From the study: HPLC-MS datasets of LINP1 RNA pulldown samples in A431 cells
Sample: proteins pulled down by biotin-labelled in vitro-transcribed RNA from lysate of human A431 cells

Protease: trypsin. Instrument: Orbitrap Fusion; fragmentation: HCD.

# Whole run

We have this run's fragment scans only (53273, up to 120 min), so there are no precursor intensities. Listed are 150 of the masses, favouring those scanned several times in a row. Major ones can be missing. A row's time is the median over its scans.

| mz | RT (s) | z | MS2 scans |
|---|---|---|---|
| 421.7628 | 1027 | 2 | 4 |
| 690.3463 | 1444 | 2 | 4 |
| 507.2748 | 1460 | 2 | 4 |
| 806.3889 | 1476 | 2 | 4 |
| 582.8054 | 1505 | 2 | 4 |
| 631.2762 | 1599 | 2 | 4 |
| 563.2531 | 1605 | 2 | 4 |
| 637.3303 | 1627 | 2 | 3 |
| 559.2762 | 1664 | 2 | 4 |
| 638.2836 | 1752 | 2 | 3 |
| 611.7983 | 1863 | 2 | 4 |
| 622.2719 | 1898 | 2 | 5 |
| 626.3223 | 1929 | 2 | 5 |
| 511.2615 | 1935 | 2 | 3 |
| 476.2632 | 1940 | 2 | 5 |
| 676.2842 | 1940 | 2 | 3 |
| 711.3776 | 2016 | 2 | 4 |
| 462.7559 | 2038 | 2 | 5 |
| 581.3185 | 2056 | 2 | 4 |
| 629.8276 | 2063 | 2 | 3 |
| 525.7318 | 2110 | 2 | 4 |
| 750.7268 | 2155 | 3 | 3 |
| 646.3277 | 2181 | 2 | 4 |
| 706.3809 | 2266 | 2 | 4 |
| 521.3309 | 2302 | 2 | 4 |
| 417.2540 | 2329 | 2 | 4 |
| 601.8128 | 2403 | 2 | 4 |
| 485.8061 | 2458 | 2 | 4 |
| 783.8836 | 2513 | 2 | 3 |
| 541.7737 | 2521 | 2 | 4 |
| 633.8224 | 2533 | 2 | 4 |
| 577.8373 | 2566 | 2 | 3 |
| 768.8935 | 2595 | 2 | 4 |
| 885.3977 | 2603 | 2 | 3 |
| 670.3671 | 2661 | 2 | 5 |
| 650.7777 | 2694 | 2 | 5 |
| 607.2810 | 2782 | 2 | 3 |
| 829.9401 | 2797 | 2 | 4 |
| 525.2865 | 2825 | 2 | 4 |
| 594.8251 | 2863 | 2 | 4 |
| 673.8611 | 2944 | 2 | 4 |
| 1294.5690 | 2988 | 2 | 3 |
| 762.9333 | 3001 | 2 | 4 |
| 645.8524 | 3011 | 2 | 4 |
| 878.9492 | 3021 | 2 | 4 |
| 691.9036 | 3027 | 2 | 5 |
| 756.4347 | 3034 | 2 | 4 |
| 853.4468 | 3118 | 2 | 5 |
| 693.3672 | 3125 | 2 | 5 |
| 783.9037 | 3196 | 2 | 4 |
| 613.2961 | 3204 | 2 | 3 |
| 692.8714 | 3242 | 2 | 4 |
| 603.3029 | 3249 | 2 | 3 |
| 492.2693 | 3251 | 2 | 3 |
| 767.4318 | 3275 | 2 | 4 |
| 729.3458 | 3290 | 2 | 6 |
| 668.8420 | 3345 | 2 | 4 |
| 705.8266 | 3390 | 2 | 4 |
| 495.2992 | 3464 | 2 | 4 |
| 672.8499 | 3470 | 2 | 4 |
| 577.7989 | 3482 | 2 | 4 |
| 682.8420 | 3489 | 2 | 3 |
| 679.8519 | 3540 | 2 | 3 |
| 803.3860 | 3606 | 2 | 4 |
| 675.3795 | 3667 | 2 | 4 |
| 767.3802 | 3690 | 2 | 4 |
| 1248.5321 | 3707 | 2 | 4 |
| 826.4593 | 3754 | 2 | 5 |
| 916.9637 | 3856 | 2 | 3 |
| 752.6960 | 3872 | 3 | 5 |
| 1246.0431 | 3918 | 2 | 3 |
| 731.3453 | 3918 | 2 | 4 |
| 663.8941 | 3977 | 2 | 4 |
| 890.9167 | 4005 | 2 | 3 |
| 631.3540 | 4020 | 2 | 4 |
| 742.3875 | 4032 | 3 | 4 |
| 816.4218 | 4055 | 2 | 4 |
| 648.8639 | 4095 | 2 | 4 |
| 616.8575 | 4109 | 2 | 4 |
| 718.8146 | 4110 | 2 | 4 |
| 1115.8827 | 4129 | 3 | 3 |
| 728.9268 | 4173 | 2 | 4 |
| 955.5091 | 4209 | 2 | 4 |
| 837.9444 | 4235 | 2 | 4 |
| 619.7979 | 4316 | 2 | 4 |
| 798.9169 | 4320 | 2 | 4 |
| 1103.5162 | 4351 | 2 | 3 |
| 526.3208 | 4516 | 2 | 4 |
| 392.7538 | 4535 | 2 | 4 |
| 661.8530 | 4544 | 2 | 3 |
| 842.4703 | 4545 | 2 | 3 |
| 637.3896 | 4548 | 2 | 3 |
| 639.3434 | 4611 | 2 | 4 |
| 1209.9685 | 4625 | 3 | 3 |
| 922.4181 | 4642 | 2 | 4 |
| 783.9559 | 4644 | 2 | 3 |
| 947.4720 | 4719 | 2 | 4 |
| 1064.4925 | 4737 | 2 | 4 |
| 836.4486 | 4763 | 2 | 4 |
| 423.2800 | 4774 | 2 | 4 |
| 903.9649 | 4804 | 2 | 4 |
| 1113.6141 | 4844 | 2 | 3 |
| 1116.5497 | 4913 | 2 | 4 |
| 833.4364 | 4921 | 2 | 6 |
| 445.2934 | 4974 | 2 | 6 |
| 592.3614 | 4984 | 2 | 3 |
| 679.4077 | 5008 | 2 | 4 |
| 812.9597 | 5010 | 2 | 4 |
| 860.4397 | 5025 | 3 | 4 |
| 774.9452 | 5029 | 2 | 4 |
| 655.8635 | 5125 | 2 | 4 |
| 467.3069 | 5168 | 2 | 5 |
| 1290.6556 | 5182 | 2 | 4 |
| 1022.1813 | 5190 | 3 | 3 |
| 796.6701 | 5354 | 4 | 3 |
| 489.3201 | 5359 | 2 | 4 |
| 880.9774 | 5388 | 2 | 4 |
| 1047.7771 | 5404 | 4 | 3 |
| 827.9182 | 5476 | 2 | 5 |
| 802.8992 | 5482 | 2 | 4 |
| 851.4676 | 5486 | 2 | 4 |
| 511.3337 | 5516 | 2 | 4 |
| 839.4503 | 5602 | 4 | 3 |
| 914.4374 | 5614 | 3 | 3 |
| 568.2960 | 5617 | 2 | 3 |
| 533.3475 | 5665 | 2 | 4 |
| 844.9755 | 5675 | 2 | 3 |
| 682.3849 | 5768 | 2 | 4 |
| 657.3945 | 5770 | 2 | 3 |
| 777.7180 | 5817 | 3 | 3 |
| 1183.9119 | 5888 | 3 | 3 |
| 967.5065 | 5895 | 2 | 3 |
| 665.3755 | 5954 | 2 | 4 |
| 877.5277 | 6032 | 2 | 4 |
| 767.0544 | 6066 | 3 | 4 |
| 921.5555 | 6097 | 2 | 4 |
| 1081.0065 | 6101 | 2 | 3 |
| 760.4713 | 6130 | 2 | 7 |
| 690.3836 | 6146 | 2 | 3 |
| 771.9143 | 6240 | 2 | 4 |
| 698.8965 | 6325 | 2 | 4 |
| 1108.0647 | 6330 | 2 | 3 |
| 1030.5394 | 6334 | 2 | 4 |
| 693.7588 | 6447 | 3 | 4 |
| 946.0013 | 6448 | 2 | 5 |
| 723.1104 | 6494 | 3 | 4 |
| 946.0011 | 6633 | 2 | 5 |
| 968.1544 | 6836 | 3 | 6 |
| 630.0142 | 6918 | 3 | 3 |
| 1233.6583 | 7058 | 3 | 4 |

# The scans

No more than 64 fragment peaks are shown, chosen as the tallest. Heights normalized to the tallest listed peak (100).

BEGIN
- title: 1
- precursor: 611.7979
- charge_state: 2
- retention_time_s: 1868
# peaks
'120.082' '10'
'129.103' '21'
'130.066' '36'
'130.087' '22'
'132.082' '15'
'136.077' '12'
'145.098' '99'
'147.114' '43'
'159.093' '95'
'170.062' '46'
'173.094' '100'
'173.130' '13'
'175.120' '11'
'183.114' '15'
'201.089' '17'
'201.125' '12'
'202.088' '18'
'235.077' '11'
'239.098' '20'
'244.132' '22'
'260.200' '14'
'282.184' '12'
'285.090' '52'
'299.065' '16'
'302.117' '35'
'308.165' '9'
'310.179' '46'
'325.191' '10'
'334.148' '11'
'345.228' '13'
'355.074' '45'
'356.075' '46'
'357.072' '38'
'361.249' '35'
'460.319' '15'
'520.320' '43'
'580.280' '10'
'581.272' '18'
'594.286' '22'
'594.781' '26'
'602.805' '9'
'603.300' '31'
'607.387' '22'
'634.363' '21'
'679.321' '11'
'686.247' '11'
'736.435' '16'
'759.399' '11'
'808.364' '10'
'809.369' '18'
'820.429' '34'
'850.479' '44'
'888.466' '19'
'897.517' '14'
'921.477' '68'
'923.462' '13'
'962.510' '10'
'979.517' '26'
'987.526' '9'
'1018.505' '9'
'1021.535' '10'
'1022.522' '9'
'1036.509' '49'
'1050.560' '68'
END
Peaks accounted for: 129.103 = y1-H2O; 130.087 = y1-NH3; 136.077 = imm(Y); 147.114 = y1; 159.093 = imm(W); 302.117 = b2; 310.179 = y2; 325.191 = int(NPI); 520.320 = y4; 634.363 = y5; 686.247 = b6-NH3; 820.429 = y7; 921.477 = y8; 1036.509 = y9
Candidate: WDTGENPIYK
Match confidence: 0.99
From: Integrin beta-1 (ITGB1, P05556)

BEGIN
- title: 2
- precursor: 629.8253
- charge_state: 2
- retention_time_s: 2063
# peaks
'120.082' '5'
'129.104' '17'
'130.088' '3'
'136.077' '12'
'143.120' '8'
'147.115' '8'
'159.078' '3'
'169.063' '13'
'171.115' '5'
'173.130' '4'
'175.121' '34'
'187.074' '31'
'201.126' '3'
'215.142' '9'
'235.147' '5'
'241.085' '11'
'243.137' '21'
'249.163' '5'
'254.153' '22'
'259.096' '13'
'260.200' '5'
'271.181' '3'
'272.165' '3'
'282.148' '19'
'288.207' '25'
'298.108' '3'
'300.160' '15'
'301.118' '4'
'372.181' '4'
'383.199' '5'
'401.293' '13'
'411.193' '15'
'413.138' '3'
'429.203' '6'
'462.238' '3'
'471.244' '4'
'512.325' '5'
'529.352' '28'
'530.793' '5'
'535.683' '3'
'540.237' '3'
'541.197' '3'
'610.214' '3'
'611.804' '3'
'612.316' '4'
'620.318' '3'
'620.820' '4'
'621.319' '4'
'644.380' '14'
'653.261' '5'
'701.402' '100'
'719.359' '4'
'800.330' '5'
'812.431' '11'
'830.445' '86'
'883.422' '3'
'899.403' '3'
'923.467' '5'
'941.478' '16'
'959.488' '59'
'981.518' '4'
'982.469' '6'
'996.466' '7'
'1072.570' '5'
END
Peaks accounted for: 143.120 = int(GL-CO); 159.078 = a2; 169.063 = b2-H2O; 171.115 = int(GL); 175.121 = y1; 187.074 = b2; 215.142 = int(LE-CO); 241.085 = int(EE-H2O); 243.137 = int(LE); 259.096 = int(EE); 271.181 = y2-NH3; 272.165 = a3; 282.148 = b3-H2O; 288.207 = y2; 300.160 = b3; 301.118 = int(GDQ); 372.181 = int(LEE); 401.293 = y3; 411.193 = b4-H2O; 429.203 = b4; 471.244 = y8-H2O 2+; 512.325 = y4-NH3; 529.352 = y4; 540.237 = b5-H2O; 620.820 = precursor-H2O 2+; 621.319 = precursor-H2O 2+ 13C; 644.380 = y5; 701.402 = y6; 812.431 = y7-H2O; 830.445 = y7; 941.478 = y8-H2O; 959.488 = y8; 1072.570 = y9
Candidate: EGLEEGDQILR
Match confidence: 0.99
From: Tight junction protein 1 (TJP1, Q07157)

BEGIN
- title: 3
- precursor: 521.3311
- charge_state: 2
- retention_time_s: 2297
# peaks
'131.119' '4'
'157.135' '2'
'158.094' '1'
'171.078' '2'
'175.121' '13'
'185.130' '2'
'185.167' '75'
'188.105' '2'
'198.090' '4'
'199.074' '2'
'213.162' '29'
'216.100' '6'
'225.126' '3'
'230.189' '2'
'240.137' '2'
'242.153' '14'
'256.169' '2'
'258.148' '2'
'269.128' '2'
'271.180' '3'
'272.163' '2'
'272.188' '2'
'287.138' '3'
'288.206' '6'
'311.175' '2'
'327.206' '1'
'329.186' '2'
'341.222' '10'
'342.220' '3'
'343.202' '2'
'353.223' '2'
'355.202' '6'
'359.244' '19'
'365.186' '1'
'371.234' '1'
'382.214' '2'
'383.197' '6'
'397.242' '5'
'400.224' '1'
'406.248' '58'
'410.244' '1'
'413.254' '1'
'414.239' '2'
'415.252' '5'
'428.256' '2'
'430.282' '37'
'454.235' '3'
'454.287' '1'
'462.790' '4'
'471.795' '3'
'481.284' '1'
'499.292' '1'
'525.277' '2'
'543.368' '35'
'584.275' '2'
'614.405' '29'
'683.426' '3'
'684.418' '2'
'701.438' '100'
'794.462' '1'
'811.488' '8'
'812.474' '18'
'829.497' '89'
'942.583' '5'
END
Peaks accounted for: 157.135 = int(AL-CO); 158.094 = y1-NH3; 175.121 = y1; 185.130 = int(AL); 185.167 = a2; 188.105 = int(QS-CO); 198.090 = int(QS-H2O); 213.162 = b2; 216.100 = int(QS); 242.153 = int(LQ); 256.169 = int(ALA); 269.128 = int(QSA-H2O); 271.180 = y2-NH3; 272.163 = int(SAL); 272.188 = y5 2+; 287.138 = int(QSA); 288.206 = y2; 311.175 = int(LQS-H2O); 327.206 = int(ALAA); 329.186 = int(LQS); 341.222 = b3; 342.220 = y3-NH3; 343.202 = int(SALA); 359.244 = y3; 400.224 = int(LQSA); 406.248 = y8-H2O 2+; 410.244 = b4-H2O; 413.254 = y4-NH3; 415.252 = y8 2+; 428.256 = b4; 430.282 = y4; 462.790 = y9-H2O 2+; 471.795 = y9 2+; 481.284 = b5-H2O; 499.292 = b5; 543.368 = y5; 614.405 = y6; 683.426 = y7-H2O; 684.418 = y7-NH3; 701.438 = y7; 811.488 = y8-H2O; 812.474 = y8-NH3; 829.497 = y8; 942.583 = y9
Candidate: VLQSALAAIR
Match confidence: 0.99
From: Interleukin enhancer-binding factor 2 (ILF2, Q12905)

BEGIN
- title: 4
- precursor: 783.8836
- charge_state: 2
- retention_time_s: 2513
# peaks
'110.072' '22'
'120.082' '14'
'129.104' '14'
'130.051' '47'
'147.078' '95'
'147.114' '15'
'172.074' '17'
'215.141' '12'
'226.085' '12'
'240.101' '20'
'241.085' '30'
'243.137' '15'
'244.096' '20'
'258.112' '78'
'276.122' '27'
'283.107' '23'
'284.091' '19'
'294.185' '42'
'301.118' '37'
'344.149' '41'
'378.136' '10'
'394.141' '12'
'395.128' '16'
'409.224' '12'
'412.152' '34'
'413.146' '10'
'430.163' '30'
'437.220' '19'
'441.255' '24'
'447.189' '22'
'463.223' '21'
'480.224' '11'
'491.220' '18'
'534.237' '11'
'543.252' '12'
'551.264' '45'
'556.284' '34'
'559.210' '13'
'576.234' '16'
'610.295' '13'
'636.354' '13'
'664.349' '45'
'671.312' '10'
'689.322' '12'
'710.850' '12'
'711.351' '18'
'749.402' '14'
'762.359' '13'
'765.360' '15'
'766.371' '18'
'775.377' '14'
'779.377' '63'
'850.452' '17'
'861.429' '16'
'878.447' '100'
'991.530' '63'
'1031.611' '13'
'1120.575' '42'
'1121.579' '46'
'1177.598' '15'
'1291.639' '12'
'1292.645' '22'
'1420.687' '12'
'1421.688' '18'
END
Peaks accounted for: 110.072 = imm(H); 130.051 = y1-NH3; 147.078 = y1; 172.074 = int(GN); 215.141 = int(LE-CO); 226.085 = int(NE-H2O); 243.137 = int(LE); 244.096 = int(NE); 258.112 = y2-H2O; 276.122 = y2; 283.107 = int(EGN-H2O); 301.118 = int(EGN); 409.224 = a4; 430.163 = y4-NH3; 437.220 = b4; 447.189 = y4; 480.224 = int(HNID); 534.237 = b5-NH3; 551.264 = b5; 559.210 = y5-NH3; 576.234 = y5; 636.354 = a6; 664.349 = b6; 671.312 = y6-H2O; 689.322 = y6; 710.850 = b13 2+; 711.351 = b13 2+ 13C; 779.377 = b7; 850.452 = a8; 878.447 = b8; 991.530 = b9; 1120.575 = b10; 1121.579 = b10 13C; 1177.598 = b11; 1291.639 = b12; 1420.687 = b13; 1421.688 = b13 13C
Candidate: LGEHNIDVLEGNEQ
Match confidence: 0.99
From: Trypsin (P00761, Sus scrofa), a common contaminant

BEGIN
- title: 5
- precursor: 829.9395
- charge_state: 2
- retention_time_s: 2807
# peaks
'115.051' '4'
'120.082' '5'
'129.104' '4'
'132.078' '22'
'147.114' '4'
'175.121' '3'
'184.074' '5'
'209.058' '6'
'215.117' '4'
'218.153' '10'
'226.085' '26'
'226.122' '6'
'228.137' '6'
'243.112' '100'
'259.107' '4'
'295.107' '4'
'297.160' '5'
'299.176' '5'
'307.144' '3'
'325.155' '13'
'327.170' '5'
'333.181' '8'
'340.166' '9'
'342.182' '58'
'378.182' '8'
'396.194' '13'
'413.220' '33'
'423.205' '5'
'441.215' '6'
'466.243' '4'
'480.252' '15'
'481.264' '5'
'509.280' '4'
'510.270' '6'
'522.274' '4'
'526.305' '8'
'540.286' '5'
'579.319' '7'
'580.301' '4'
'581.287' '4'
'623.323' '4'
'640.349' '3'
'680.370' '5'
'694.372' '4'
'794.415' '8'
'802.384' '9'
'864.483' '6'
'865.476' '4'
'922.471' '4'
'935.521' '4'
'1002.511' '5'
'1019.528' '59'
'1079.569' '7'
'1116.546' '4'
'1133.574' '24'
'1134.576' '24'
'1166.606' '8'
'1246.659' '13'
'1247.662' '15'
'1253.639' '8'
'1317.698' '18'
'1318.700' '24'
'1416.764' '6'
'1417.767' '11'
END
Peaks accounted for: 120.082 = imm(F); 129.104 = y1-H2O; 147.114 = y1; 215.117 = a2; 218.153 = y2; 226.085 = b2-NH3; 226.122 = int(PQ); 228.137 = int(QV); 243.112 = b2; 299.176 = int(QVA); 325.155 = b3-NH3; 333.181 = y3; 340.166 = int(NPQ); 342.182 = b3; 396.194 = b4-NH3; 413.220 = b4; 441.215 = int(PQNT); 480.252 = y4; 509.280 = b5-NH3; 510.270 = y9 2+; 526.305 = b5; 540.286 = int(PQNTV); 579.319 = y5; 623.323 = b6-NH3; 640.349 = b6; 680.370 = y6; 794.415 = y7; 922.471 = y8; 1002.511 = y9-NH3; 1019.528 = y9; 1116.546 = y10-NH3; 1133.574 = y10; 1134.576 = y10 13C; 1246.659 = y11; 1247.662 = y11 13C; 1317.698 = y12; 1318.700 = y12 13C; 1416.764 = y13
Candidate: NQVALNPQNTVFDAK
Match confidence: 0.99
From: Heat shock 70 kDa protein 1A (HSPA1A, P0DMV8)

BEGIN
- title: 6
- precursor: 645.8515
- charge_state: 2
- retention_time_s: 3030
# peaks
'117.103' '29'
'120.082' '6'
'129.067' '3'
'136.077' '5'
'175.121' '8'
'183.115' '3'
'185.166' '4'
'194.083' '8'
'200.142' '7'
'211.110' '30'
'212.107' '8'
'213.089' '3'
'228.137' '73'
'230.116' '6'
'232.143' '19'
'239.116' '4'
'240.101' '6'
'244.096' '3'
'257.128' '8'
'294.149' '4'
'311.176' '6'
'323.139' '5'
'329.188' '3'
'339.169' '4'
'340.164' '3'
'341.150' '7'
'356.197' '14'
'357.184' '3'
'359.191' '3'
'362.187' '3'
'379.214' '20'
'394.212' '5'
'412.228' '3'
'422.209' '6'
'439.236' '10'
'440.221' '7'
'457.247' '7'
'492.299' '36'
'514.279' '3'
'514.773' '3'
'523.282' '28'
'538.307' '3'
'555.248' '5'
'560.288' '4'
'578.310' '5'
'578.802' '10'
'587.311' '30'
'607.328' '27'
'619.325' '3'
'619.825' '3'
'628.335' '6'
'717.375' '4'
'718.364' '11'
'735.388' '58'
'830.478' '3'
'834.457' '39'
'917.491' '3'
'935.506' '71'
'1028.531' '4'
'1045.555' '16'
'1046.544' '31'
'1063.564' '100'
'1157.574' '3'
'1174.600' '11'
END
Peaks accounted for: 120.082 = imm(F); 175.121 = y1; 200.142 = a2; 211.110 = b2-NH3; 212.107 = int(QT-H2O); 228.137 = b2; 230.116 = int(QT); 232.143 = y2; 244.096 = int(QD); 257.128 = int(QQ); 311.176 = int(QTV-H2O); 329.188 = int(QTV); 339.169 = b3-NH3; 356.197 = b3; 357.184 = int(QDL); 359.191 = y6-H2O 2+; 362.187 = y3-NH3; 379.214 = y3; 439.236 = b4-H2O; 440.221 = b4-NH3; 457.247 = b4; 492.299 = y4; 523.282 = y9-H2O 2+; 538.307 = b5-H2O; 587.311 = y10-H2O 2+; 607.328 = y5; 717.375 = y6-H2O; 718.364 = y6-NH3; 735.388 = y6; 834.457 = y7; 917.491 = y8-H2O; 935.506 = y8; 1045.555 = y9-H2O; 1046.544 = y9-NH3; 1063.564 = y9; 1174.600 = y10-NH3
Candidate: VQQTVQDLFGR
Match confidence: 0.99
From: Stress-70 protein, mitochondrial (HSPA9, P38646)

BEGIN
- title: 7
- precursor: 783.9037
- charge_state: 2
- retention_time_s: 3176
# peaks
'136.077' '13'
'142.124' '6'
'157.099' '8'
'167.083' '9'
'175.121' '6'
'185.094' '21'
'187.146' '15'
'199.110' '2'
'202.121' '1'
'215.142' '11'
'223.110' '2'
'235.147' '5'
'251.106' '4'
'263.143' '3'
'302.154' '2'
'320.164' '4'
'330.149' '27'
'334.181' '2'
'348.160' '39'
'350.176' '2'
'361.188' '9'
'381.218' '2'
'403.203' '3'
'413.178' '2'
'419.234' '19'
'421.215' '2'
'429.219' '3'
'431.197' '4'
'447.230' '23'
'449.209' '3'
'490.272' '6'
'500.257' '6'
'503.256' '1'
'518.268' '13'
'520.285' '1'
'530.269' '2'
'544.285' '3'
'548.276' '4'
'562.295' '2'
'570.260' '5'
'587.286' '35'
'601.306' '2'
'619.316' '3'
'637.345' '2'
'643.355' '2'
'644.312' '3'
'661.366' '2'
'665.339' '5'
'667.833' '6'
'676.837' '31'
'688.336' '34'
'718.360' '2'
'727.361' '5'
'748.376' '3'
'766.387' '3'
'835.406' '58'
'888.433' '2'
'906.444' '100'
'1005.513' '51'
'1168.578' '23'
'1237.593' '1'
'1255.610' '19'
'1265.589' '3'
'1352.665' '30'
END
Peaks accounted for: 136.077 = imm(Y); 157.099 = int(PS-CO); 167.083 = int(PS-H2O); 175.121 = y1; 185.094 = int(PS); 187.146 = a2; 199.110 = int(TP); 215.142 = b2; 223.110 = int(SY-CO); 235.147 = int(YV-CO); 251.106 = int(SY); 263.143 = int(YV); 302.154 = int(AFT-H2O); 320.164 = int(AFT); 330.149 = int(PSY-H2O); 334.181 = int(YVA); 348.160 = int(PSY); 350.176 = int(SYV); 361.188 = y3; 381.218 = b4-H2O; 419.234 = int(VAFT); 421.215 = int(SYVA); 447.230 = int(PSYV); 449.209 = int(TPSY); 503.256 = y9 2+; 518.268 = int(PSYVA); 544.285 = b5-H2O; 562.295 = b5; 570.260 = y5-NH3; 587.286 = y5; 643.355 = b6-H2O; 661.366 = b6; 665.339 = int(PSYVAF); 667.833 = y12-H2O 2+; 676.837 = y12 2+; 688.336 = y6; 718.360 = y13-H2O 2+; 727.361 = y13 2+; 835.406 = y7; 888.433 = y8-H2O; 906.444 = y8; 1005.513 = y9; 1168.578 = y10; 1237.593 = y11-H2O; 1255.610 = y11; 1352.665 = y12
Candidate: ITPSYVAFTPEGER
Match confidence: 0.99
From: Endoplasmic reticulum chaperone BiP (HSPA5, P11021)

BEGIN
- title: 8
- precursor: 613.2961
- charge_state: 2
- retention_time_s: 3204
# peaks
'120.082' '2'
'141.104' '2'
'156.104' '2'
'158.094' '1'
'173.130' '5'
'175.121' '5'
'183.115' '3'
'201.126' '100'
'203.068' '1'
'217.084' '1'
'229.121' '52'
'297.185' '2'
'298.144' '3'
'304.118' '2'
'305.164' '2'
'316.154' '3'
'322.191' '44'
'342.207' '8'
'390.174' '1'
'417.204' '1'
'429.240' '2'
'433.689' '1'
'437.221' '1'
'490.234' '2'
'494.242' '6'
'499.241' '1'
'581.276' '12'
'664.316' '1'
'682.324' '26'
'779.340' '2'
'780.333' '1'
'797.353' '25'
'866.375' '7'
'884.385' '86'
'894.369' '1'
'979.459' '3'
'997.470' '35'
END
Peaks accounted for: 120.082 = imm(F); 158.094 = y1-NH3; 175.121 = y1; 201.126 = a2; 203.068 = int(SD); 217.084 = int(DT); 229.121 = b2; 298.144 = int(ISD-H2O); 304.118 = int(SDT); 305.164 = y2-NH3; 316.154 = int(ISD); 322.191 = y2; 342.207 = b3; 390.174 = y7-H2O 2+; 417.204 = int(ISDT); 429.240 = b4; 433.689 = y8-H2O 2+; 437.221 = y3; 490.234 = y9-H2O 2+; 494.242 = y4; 499.241 = y9 2+; 581.276 = y5; 664.316 = y6-H2O; 682.324 = y6; 779.340 = y7-H2O; 780.333 = y7-NH3; 797.353 = y7; 866.375 = y8-H2O; 884.385 = y8; 979.459 = y9-H2O; 997.470 = y9
Candidate: DIISDTSGDFR
Match confidence: 0.99
From: Annexin A2 (ANXA2, P07355) (or a close relative)

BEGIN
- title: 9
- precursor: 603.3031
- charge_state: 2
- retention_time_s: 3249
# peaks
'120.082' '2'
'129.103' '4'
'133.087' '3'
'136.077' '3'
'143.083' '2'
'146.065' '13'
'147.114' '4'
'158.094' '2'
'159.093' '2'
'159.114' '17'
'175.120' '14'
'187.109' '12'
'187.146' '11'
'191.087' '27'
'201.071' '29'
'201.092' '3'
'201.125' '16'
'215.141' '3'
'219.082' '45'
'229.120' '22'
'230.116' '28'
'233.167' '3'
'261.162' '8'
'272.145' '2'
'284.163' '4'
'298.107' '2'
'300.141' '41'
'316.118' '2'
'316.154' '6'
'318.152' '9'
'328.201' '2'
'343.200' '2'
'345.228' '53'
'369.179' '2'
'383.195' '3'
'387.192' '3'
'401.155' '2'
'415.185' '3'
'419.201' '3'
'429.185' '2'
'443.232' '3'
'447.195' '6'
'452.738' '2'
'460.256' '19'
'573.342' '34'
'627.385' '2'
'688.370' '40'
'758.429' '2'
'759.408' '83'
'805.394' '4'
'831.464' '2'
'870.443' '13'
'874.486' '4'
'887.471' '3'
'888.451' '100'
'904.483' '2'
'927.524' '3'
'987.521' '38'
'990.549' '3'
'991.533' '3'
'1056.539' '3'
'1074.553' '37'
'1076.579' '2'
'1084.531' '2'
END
Peaks accounted for: 158.094 = y1-NH3; 159.114 = int(SV-CO); 175.120 = y1; 187.109 = int(SV); 191.087 = a2; 201.071 = b2-H2O; 201.125 = int(VE-CO); 219.082 = b2; 229.120 = int(VE); 298.107 = int(EAD-H2O); 300.141 = b3-H2O; 316.118 = int(EAD); 316.154 = int(SVE); 318.152 = b3; 328.201 = y3-NH3; 345.228 = y3; 387.192 = int(SVEA); 415.185 = int(VEAD); 419.201 = a4; 429.185 = b4-H2O; 443.232 = y4-NH3; 447.195 = b4; 460.256 = y4; 573.342 = y5; 688.370 = y6; 759.408 = y7; 870.443 = y8-H2O; 888.451 = y8; 987.521 = y9; 1056.539 = y10-H2O; 1074.553 = y10
Candidate: MSVEADIN(deam)GLR
Match confidence: 0.99
From: Keratin, type I cytoskeletal 14 (KRT14, P02533) (or a close relative)

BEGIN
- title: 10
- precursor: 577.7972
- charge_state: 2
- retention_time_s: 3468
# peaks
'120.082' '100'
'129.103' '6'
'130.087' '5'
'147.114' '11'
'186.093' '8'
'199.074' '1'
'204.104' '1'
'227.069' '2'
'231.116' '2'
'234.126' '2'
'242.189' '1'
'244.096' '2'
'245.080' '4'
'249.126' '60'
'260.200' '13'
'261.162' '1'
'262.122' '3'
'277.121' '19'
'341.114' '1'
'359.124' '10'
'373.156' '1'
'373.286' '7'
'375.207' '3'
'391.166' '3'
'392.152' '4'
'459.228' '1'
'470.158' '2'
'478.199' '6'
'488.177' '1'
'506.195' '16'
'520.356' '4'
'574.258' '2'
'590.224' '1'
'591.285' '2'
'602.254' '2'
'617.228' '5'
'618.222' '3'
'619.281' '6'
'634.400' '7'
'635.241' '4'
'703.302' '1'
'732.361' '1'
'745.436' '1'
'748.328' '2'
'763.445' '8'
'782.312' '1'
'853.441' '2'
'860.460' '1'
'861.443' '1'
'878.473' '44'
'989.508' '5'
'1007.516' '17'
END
Peaks accounted for: 120.082 = imm(F); 129.103 = y1-H2O; 130.087 = y1-NH3; 147.114 = y1; 227.069 = int(ED-H2O); 234.126 = int(NF-CO); 242.189 = y2-H2O; 244.096 = int(EN); 245.080 = int(ED); 249.126 = a2; 260.200 = y2; 261.162 = int(FI); 262.122 = int(NF); 277.121 = b2; 341.114 = int(DEN-H2O); 359.124 = int(DEN); 373.156 = int(ENF-H2O); 373.286 = y3; 375.207 = int(NFI); 391.166 = int(ENF); 392.152 = b3; 506.195 = int(DENF); 520.356 = y4; 617.228 = b5-H2O; 634.400 = y5; 635.241 = b5; 745.436 = y6-H2O; 763.445 = y6; 782.312 = b6; 860.460 = y7-H2O; 861.443 = y7-NH3; 878.473 = y7; 989.508 = y8-H2O; 1007.516 = y8
Candidate: FEDENFILK
Match confidence: 0.99
From: Peptidyl-prolyl cis-trans isomerase A (PPIA, P62937)

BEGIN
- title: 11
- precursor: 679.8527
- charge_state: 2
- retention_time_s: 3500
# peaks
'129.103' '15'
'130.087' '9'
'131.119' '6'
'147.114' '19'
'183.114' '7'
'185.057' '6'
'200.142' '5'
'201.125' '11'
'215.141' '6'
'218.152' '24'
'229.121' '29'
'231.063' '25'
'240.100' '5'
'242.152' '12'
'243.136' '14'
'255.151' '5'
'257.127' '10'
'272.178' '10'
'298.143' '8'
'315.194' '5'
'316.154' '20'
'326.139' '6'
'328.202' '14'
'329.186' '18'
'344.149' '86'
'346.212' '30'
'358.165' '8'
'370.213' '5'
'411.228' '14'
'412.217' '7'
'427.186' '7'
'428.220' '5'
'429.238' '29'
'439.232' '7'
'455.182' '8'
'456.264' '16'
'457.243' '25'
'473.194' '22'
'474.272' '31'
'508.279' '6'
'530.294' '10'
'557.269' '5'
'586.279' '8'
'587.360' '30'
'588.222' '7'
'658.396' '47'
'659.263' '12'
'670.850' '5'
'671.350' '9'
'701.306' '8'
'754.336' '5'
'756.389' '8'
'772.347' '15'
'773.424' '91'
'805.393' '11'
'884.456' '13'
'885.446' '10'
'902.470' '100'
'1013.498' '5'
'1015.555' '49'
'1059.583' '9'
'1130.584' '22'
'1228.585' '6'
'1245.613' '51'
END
Peaks accounted for: 129.103 = y1-H2O; 130.087 = y1-NH3; 147.114 = y1; 200.142 = y2-H2O; 201.125 = a2; 215.141 = int(LE-CO); 218.152 = y2; 229.121 = b2; 231.063 = int(N(deam)D); 242.152 = int(LQ); 243.136 = int(LE); 257.127 = int(QQ); 316.154 = a3; 326.139 = b3-H2O; 328.202 = y3-H2O; 329.186 = y3-NH3; 344.149 = b3; 346.212 = y3; 358.165 = int(DLE); 370.213 = int(LQQ); 428.220 = int(DALQ); 456.264 = y4-H2O; 457.243 = y4-NH3; 473.194 = int(N(deam)DLE); 474.272 = y4; 508.279 = y9 2+; 586.279 = b5; 587.360 = y5; 658.396 = y6; 670.850 = precursor-H2O 2+; 701.306 = b6; 754.336 = b7-H2O; 756.389 = y7-NH3; 772.347 = b7; 773.424 = y7; 884.456 = y8-H2O; 885.446 = y8-NH3; 902.470 = y8; 1013.498 = b9; 1015.555 = y9; 1130.584 = y10; 1228.585 = y11-NH3; 1245.613 = y11
Candidate: LN(deam)DLEDALQQAK
Match confidence: 0.99
From: Keratin, type II cytoskeletal 1 (KRT1, P04264) (or a close relative)

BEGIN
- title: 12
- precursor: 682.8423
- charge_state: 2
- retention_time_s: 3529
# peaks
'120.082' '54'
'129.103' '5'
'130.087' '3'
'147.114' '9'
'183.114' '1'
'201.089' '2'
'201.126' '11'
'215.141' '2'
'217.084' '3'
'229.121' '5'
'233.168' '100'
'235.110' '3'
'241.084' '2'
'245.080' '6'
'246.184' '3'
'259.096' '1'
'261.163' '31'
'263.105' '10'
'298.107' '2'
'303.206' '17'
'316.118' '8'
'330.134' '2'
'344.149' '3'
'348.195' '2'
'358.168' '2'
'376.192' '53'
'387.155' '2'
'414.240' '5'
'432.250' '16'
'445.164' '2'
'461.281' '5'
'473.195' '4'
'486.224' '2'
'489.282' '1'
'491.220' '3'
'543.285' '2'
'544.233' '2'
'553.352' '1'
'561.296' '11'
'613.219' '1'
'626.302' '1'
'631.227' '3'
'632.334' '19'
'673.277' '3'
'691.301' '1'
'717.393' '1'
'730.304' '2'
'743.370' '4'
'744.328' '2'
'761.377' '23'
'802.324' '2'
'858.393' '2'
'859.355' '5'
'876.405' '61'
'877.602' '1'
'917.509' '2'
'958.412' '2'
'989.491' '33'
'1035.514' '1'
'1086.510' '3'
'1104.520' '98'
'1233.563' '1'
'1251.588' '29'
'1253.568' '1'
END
Peaks accounted for: 120.082 = imm(F); 129.103 = y1-H2O; 130.087 = y1-NH3; 147.114 = y1; 201.089 = int(EA); 201.126 = int(DI-CO); 217.084 = int(DE-CO); 229.121 = int(DI); 233.168 = a2; 235.110 = int(FD-CO); 241.084 = int(EE-H2O); 245.080 = int(DE); 246.184 = y2; 259.096 = int(EE); 261.163 = b2; 263.105 = int(FD); 298.107 = int(DEA-H2O); 303.206 = y3; 316.118 = int(DEA); 330.134 = int(EAE); 344.149 = int(DID); 348.195 = a3; 358.168 = int(IDE); 376.192 = b3; 387.155 = int(AEEG); 414.240 = y4-H2O; 432.250 = y4; 445.164 = int(DEAE); 461.281 = a4; 473.195 = int(DIDE); 489.282 = b4; 491.220 = int(FDID); 543.285 = y5-H2O; 561.296 = y5; 626.302 = y11 2+; 632.334 = y6; 743.370 = y7-H2O; 761.377 = y7; 858.393 = y8-H2O; 876.405 = y8; 989.491 = y9; 1086.510 = y10-H2O; 1104.520 = y10; 1251.588 = y11
Candidate: IFDIDEAEEGVK
Match confidence: 0.99
From: Eukaryotic translation initiation factor 2 subunit 2 (EIF2S2, P20042)

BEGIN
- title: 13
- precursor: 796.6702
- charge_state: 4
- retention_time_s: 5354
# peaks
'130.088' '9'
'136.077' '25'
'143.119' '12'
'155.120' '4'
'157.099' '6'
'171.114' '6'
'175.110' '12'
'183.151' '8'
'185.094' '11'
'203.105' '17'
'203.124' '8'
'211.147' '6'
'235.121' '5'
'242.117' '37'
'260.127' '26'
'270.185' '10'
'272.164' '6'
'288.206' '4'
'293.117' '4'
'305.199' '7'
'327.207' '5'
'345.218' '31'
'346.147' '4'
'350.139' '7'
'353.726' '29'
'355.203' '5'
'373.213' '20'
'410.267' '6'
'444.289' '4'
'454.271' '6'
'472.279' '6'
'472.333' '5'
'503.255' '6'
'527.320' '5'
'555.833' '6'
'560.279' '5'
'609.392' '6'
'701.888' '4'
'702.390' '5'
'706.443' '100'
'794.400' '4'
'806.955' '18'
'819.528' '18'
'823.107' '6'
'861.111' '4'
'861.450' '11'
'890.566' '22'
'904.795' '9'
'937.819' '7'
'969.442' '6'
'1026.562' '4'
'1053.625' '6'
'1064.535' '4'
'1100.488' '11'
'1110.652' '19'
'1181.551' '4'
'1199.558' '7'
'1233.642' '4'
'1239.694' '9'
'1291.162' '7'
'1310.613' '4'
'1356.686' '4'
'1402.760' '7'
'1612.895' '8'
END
Peaks accounted for: 136.077 = imm(Y); 143.119 = int(GI-CO); 157.099 = int(GV); 171.114 = int(GI); 175.110 = a2; 183.151 = int(PI-CO); 185.094 = b2-H2O; 203.105 = b2; 211.147 = int(PI); 235.121 = int(PH); 242.117 = b3-H2O; 260.127 = b3; 270.185 = int(GIV); 272.164 = int(TGI); 288.206 = y2; 293.117 = int(YE); 305.199 = y5 2+; 345.218 = y6-NH3 2+; 346.147 = int(VMD); 350.139 = int(YEG); 353.726 = y6 2+; 355.203 = b4-H2O; 373.213 = b4; 410.267 = y7 2+; 444.289 = a5; 454.271 = b5-H2O; 472.279 = b5; 472.333 = y4; 503.255 = int(PIYE); 527.320 = y9 2+; 555.833 = y10 2+; 560.279 = int(PIYEG); 609.392 = y5; 701.888 = y12 2+; 702.390 = y12 2+ 13C; 706.443 = y6; 806.955 = y14 2+; 819.528 = y7; 861.111 = y24 3+; 861.450 = y24 3+ 13C; 890.566 = y8; 904.795 = y25 3+; 937.819 = y26 3+; 1053.625 = y9; 1110.652 = y10; 1233.642 = y23 2+; 1239.694 = y11; 1291.162 = y24 2+; 1356.686 = y25 2+; 1402.760 = y12; 1612.895 = y14
Candidate: TTGIVMDSGDGVTHTVPIYEGYALPHAILR
Match confidence: 0.99
From: Actin, cytoplasmic 2 (ACTG1, P63261) (or a close relative)

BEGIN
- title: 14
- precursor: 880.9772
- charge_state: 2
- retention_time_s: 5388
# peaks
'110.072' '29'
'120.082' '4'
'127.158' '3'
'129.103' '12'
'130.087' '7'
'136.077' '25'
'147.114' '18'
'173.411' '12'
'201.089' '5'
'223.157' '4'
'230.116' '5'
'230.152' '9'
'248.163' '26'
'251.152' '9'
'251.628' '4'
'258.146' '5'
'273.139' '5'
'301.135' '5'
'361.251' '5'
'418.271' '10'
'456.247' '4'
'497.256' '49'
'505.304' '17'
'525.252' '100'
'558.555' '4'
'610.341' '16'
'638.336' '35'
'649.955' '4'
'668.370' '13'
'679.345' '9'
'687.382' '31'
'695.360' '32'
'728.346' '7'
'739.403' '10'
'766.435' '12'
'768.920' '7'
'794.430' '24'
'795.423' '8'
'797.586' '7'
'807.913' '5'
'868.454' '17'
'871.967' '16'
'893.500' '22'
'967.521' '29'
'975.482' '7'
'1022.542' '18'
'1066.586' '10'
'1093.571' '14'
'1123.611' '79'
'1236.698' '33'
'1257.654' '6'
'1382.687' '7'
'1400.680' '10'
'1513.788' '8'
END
Peaks accounted for: 110.072 = imm(H); 129.103 = y1-H2O; 130.087 = y1-NH3; 136.077 = imm(Y); 147.114 = y1; 201.089 = int(EA); 223.157 = int(HL-CO); 230.152 = y2-H2O; 248.163 = y2; 251.152 = int(HL); 258.146 = int(SGL); 273.139 = int(YH-CO); 301.135 = int(YH); 361.251 = y3; 418.271 = y4; 497.256 = a4; 505.304 = y5; 525.252 = b4; 610.341 = y12-NH3 2+; 638.336 = b5; 668.370 = y6; 687.382 = y13 2+; 695.360 = b6; 739.403 = y7; 766.435 = a7; 768.920 = y14 2+; 794.430 = b7; 807.913 = b15 2+; 868.454 = y8; 871.967 = precursor-H2O 2+; 893.500 = b8; 967.521 = y9; 1022.542 = b9; 1066.586 = y10; 1093.571 = b10; 1123.611 = y11; 1236.698 = y12; 1382.687 = b13-H2O; 1513.788 = b14
Candidate: (pyro)-QLYHLGVVEAYSGLTK
Match confidence: 0.99
From: ATP-dependent RNA helicase A (DHX9, Q08211)

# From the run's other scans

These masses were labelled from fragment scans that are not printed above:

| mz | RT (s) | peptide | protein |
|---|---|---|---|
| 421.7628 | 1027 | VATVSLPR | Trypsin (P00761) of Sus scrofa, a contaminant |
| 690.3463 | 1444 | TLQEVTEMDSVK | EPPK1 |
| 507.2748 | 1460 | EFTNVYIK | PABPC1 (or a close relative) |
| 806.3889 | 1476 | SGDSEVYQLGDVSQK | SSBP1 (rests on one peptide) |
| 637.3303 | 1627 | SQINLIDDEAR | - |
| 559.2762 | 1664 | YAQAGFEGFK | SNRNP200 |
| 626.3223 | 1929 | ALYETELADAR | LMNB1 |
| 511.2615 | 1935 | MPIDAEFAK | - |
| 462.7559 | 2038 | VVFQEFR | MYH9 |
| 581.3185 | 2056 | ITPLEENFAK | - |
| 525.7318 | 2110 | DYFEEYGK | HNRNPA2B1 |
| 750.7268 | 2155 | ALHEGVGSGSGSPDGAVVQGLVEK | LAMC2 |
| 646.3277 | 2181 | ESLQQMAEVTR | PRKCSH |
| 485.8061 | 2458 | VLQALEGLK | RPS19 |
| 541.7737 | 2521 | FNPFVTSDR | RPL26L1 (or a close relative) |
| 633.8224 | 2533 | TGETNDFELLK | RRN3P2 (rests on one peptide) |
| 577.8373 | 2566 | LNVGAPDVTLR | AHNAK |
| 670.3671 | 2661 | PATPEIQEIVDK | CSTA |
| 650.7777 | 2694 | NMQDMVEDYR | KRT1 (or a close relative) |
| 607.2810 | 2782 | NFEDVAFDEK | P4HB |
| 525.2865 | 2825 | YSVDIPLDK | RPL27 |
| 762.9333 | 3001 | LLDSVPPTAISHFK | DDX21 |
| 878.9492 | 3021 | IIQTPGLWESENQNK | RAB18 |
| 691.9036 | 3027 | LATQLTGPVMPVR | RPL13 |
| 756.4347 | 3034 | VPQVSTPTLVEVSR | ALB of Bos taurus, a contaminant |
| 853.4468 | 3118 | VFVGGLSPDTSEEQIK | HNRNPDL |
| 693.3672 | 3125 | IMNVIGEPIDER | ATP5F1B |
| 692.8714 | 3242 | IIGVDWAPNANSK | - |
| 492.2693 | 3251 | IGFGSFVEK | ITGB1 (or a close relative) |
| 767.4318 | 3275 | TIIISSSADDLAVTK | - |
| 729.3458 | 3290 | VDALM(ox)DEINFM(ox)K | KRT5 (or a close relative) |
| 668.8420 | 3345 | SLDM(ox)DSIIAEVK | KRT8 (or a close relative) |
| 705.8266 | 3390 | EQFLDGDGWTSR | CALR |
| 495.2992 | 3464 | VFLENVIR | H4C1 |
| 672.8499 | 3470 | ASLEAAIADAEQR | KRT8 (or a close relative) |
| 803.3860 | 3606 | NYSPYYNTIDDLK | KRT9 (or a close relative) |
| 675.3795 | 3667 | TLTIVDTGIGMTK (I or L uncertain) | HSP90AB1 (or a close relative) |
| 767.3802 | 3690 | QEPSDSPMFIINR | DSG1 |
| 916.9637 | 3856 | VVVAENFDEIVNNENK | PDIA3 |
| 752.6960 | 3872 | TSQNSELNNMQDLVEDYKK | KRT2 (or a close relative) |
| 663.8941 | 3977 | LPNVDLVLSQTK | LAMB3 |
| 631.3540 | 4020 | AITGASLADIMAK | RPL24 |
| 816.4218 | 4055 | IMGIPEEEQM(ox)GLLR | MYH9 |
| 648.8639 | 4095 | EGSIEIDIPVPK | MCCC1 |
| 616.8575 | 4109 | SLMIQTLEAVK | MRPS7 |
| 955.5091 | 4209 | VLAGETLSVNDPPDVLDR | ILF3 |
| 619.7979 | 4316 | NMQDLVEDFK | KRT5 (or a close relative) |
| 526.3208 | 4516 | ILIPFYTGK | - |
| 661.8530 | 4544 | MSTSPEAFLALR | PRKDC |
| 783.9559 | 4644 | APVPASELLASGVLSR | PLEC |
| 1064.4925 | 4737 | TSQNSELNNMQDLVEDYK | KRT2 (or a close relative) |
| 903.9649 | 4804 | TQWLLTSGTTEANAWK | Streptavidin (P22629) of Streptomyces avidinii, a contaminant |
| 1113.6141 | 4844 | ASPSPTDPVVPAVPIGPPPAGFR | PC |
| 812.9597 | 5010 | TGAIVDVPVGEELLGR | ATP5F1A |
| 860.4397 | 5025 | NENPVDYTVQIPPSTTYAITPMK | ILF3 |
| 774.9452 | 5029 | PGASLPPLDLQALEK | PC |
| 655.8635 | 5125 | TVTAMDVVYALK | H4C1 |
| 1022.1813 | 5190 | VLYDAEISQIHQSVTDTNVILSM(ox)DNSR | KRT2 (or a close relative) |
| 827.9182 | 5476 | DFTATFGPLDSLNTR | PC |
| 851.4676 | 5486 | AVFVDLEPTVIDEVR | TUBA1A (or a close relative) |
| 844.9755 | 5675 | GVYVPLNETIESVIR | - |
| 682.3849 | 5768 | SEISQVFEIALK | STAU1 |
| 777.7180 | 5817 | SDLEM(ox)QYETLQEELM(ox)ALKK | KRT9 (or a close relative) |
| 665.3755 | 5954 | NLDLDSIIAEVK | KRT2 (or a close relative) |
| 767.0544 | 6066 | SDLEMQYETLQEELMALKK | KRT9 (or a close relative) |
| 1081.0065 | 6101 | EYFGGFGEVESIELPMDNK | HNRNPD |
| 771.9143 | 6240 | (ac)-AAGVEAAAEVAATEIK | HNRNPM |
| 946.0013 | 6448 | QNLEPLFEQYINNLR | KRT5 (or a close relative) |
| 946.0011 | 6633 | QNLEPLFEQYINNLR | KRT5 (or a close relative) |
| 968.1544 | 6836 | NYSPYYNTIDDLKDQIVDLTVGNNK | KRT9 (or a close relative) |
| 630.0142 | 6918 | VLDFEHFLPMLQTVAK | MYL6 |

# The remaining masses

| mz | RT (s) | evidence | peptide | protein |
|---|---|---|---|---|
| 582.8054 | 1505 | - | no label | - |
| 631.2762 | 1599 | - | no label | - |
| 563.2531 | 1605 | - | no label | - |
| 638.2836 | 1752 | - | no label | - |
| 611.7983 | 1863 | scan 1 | WDTGENPIYK | ITGB1 |
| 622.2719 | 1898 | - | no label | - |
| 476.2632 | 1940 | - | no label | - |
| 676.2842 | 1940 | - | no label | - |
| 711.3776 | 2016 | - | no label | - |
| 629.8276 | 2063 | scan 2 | EGLEEGDQILR | TJP1 |
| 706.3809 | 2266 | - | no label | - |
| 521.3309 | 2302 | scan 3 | VLQSALAAIR | ILF2 |
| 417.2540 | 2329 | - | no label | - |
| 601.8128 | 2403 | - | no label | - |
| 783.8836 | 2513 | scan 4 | LGEHNIDVLEGNEQ | Trypsin (P00761) of Sus scrofa, a contaminant |
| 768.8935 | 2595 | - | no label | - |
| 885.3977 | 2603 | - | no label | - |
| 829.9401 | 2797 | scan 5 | NQVALNPQNTVFDAK | HSPA1A |
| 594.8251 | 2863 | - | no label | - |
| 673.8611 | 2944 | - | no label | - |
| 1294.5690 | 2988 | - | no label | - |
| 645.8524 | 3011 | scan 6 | VQQTVQDLFGR | HSPA9 |
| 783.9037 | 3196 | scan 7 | ITPSYVAFTPEGER | HSPA5 |
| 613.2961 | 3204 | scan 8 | DIISDTSGDFR | ANXA2 (or a close relative) |
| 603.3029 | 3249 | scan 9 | MSVEADIN(deam)GLR | KRT14 (or a close relative) |
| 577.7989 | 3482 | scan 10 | FEDENFILK | PPIA |
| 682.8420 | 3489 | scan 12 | IFDIDEAEEGVK | EIF2S2 |
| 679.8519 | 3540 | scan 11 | LN(deam)DLEDALQQAK | KRT1 (or a close relative) |
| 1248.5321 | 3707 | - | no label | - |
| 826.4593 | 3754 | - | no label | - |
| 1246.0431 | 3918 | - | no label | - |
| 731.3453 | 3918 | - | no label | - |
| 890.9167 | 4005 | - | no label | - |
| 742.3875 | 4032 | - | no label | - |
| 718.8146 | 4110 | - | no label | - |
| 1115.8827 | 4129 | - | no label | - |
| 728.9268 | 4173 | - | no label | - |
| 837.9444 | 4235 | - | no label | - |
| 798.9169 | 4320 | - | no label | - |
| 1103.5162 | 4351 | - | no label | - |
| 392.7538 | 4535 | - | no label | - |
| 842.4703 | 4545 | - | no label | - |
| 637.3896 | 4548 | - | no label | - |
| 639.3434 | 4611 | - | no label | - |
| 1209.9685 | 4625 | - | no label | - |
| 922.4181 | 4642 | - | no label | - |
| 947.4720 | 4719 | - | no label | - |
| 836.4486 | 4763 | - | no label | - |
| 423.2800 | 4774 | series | probably an ethoxylated polymer, one of a series with steps of C2H4O | - |
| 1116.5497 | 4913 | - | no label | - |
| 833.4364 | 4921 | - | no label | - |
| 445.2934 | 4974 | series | probably an ethoxylated polymer, one of a series with steps of C2H4O | - |
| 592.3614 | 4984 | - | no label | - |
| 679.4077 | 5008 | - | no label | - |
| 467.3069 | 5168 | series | probably an ethoxylated polymer, one of a series with steps of C2H4O | - |
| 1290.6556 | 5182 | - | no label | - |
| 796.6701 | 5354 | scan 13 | TTGIVMDSGDGVTHTVPIYEGYALPHAILR | ACTG1 (or a close relative) |
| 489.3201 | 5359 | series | probably an ethoxylated polymer, one of a series with steps of C2H4O | - |
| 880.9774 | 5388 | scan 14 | (pyro)-QLYHLGVVEAYSGLTK | DHX9 |
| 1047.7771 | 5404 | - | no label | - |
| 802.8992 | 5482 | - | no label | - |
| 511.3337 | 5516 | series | probably an ethoxylated polymer, one of a series with steps of C2H4O | - |
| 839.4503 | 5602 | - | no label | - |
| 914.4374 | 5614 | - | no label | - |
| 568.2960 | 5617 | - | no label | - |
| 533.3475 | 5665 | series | probably an ethoxylated polymer, one of a series with steps of C2H4O | - |
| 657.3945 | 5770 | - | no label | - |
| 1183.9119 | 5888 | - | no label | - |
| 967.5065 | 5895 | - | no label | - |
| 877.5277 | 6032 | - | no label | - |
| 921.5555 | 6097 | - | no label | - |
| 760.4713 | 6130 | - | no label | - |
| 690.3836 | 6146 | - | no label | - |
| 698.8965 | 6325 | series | probably an ethoxylated polymer, one of a series with steps of C2H4O | - |
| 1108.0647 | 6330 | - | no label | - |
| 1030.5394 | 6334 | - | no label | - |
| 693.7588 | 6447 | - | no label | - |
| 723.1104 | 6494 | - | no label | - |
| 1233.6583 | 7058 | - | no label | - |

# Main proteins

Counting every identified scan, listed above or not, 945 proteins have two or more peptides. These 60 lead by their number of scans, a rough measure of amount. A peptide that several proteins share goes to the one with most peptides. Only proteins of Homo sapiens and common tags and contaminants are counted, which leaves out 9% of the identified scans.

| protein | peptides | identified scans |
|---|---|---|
| Keratin, type I cytoskeletal 9 (KRT9, P35527) | 45 | 496 |
| Keratin, type II cytoskeletal 1 (KRT1, P04264) | 38 | 442 |
| Streptavidin (P22629, Streptomyces avidinii), a common contaminant | 24 | 434 |
| Keratin, type I cytoskeletal 10 (KRT10, P13645) | 45 | 430 |
| Keratin, type II cytoskeletal 2 epidermal (KRT2, P35908) | 45 | 327 |
| Keratin, type I cytoskeletal 14 (KRT14, P02533) | 25 | 244 |
| Albumin (ALB, P02769, Bos taurus), a common contaminant | 29 | 222 |
| Myosin-9 (MYH9, P35579) | 66 | 221 |
| Actin, cytoplasmic 2 (ACTG1, P63261) | 22 | 159 |
| Plectin (PLEC, Q15149) | 87 | 138 |
| Pyruvate carboxylase, mitochondrial (PC, P11498) | 40 | 131 |
| Neuroblast differentiation-associated protein AHNAK (AHNAK, Q09666) | 81 | 130 |
| Endoplasmic reticulum chaperone BiP (HSPA5, P11021) | 25 | 95 |
| ATP-dependent RNA helicase A (DHX9, Q08211) | 27 | 90 |
| Keratin, type II cytoskeletal 5 (KRT5, P13647) | 20 | 90 |
| Filamin-A (FLNA, P21333) | 43 | 78 |
| Keratin, type II cytoskeletal 6A (KRT6A, P02538) | 15 | 72 |
| Interleukin enhancer-binding factor 3 (ILF3, Q12906) | 24 | 70 |
| ATP synthase F(1) complex subunit beta, mitochondrial (ATP5F1B, P06576) | 21 | 66 |
| Heat shock protein HSP 90-beta (HSP90AB1, P08238) | 18 | 64 |
| Annexin A2 (ANXA2, P07355) | 15 | 61 |
| Tubulin beta chain (TUBB, P07437) | 14 | 61 |
| Polypyrimidine tract-binding protein 1 (PTBP1, P26599) | 14 | 61 |
| Interleukin enhancer-binding factor 2 (ILF2, Q12905) | 12 | 60 |
| ATP synthase F(1) complex subunit alpha, mitochondrial (ATP5F1A, P25705) | 17 | 56 |
| Desmoplakin (DSP, P15924) | 37 | 54 |
| Ras GTPase-activating-like protein IQGAP1 (IQGAP1, P46940) | 32 | 53 |
| Endoplasmin (HSP90B1, P14625) | 19 | 53 |
| Heterogeneous nuclear ribonucleoprotein M (HNRNPM, P52272) | 17 | 51 |
| Filamin-B (FLNB, O75369) | 29 | 49 |
| 60 kDa heat shock protein, mitochondrial (HSPD1, P10809) | 18 | 47 |
| Heat shock cognate 71 kDa protein (HSPA8, P11142) | 17 | 47 |
| Double-stranded RNA-binding protein Staufen homolog 1 (STAU1, O95793) | 17 | 45 |
| Elongation factor 1-alpha 1 (EEF1A1, P68104) (or a close relative) | 11 | 43 |
| Trypsin (P00761, Sus scrofa), a common contaminant | 12 | 42 |
| Histone H2B type 3-B (H2BC26, Q8N257) (or a close relative) | 4 | 42 |
| Unconventional myosin-Ib (MYO1B, O43795) | 22 | 41 |
| Keratin, type II cytoskeletal 8 (KRT8, P05787) | 15 | 41 |
| Cytoskeleton-associated protein 4 (CKAP4, Q07065) | 19 | 40 |
| Trifunctional enzyme subunit alpha, mitochondrial (HADHA, P40939) | 15 | 39 |
| Keratin, type I cytoskeletal 17 (KRT17, Q04695) | 15 | 39 |
| Tubulin alpha-1A chain (TUBA1A, Q71U36) (or a close relative) | 9 | 39 |
| Probable ATP-dependent RNA helicase DDX17 (DDX17, Q92841) | 17 | 38 |
| ADP/ATP translocase 2 (SLC25A5, P05141) | 11 | 38 |
| Serine/arginine-rich splicing factor 1 (SRSF1, Q07955) | 7 | 38 |
| Alpha-actinin-4 (ACTN4, O43707) | 22 | 37 |
| Eukaryotic translation initiation factor 2 subunit 2 (EIF2S2, P20042) | 15 | 37 |
| Protein disulfide-isomerase A3 (PDIA3, P30101) | 13 | 35 |
| Heterogeneous nuclear ribonucleoprotein U (HNRNPU, Q00839) | 13 | 34 |
| Eukaryotic translation initiation factor 2 subunit 3 (EIF2S3, P41091) | 9 | 34 |
| Glyceraldehyde-3-phosphate dehydrogenase (GAPDH, P04406) | 9 | 34 |
| Non-POU domain-containing octamer-binding protein (NONO, Q15233) | 9 | 34 |
| Alpha-enolase (ENO1, P06733) | 9 | 34 |
| Ribosome-binding protein 1 (RRBP1, Q9P2E9) | 18 | 33 |
| Nucleolar RNA helicase 2 (DDX21, Q9NR30) | 16 | 33 |
| Methylcrotonoyl-CoA carboxylase subunit alpha, mitochondrial (MCCC1, Q96RQ3) | 14 | 33 |
| Keratin, type I cytoskeletal 16 (KRT16, P08779) | 11 | 33 |
| Laminin subunit beta-3 (LAMB3, Q13751) | 18 | 32 |
| Desmoglein-1 (DSG1, Q02413) | 11 | 32 |
| Epiplakin (EPPK1, P58107) | 20 | 31 |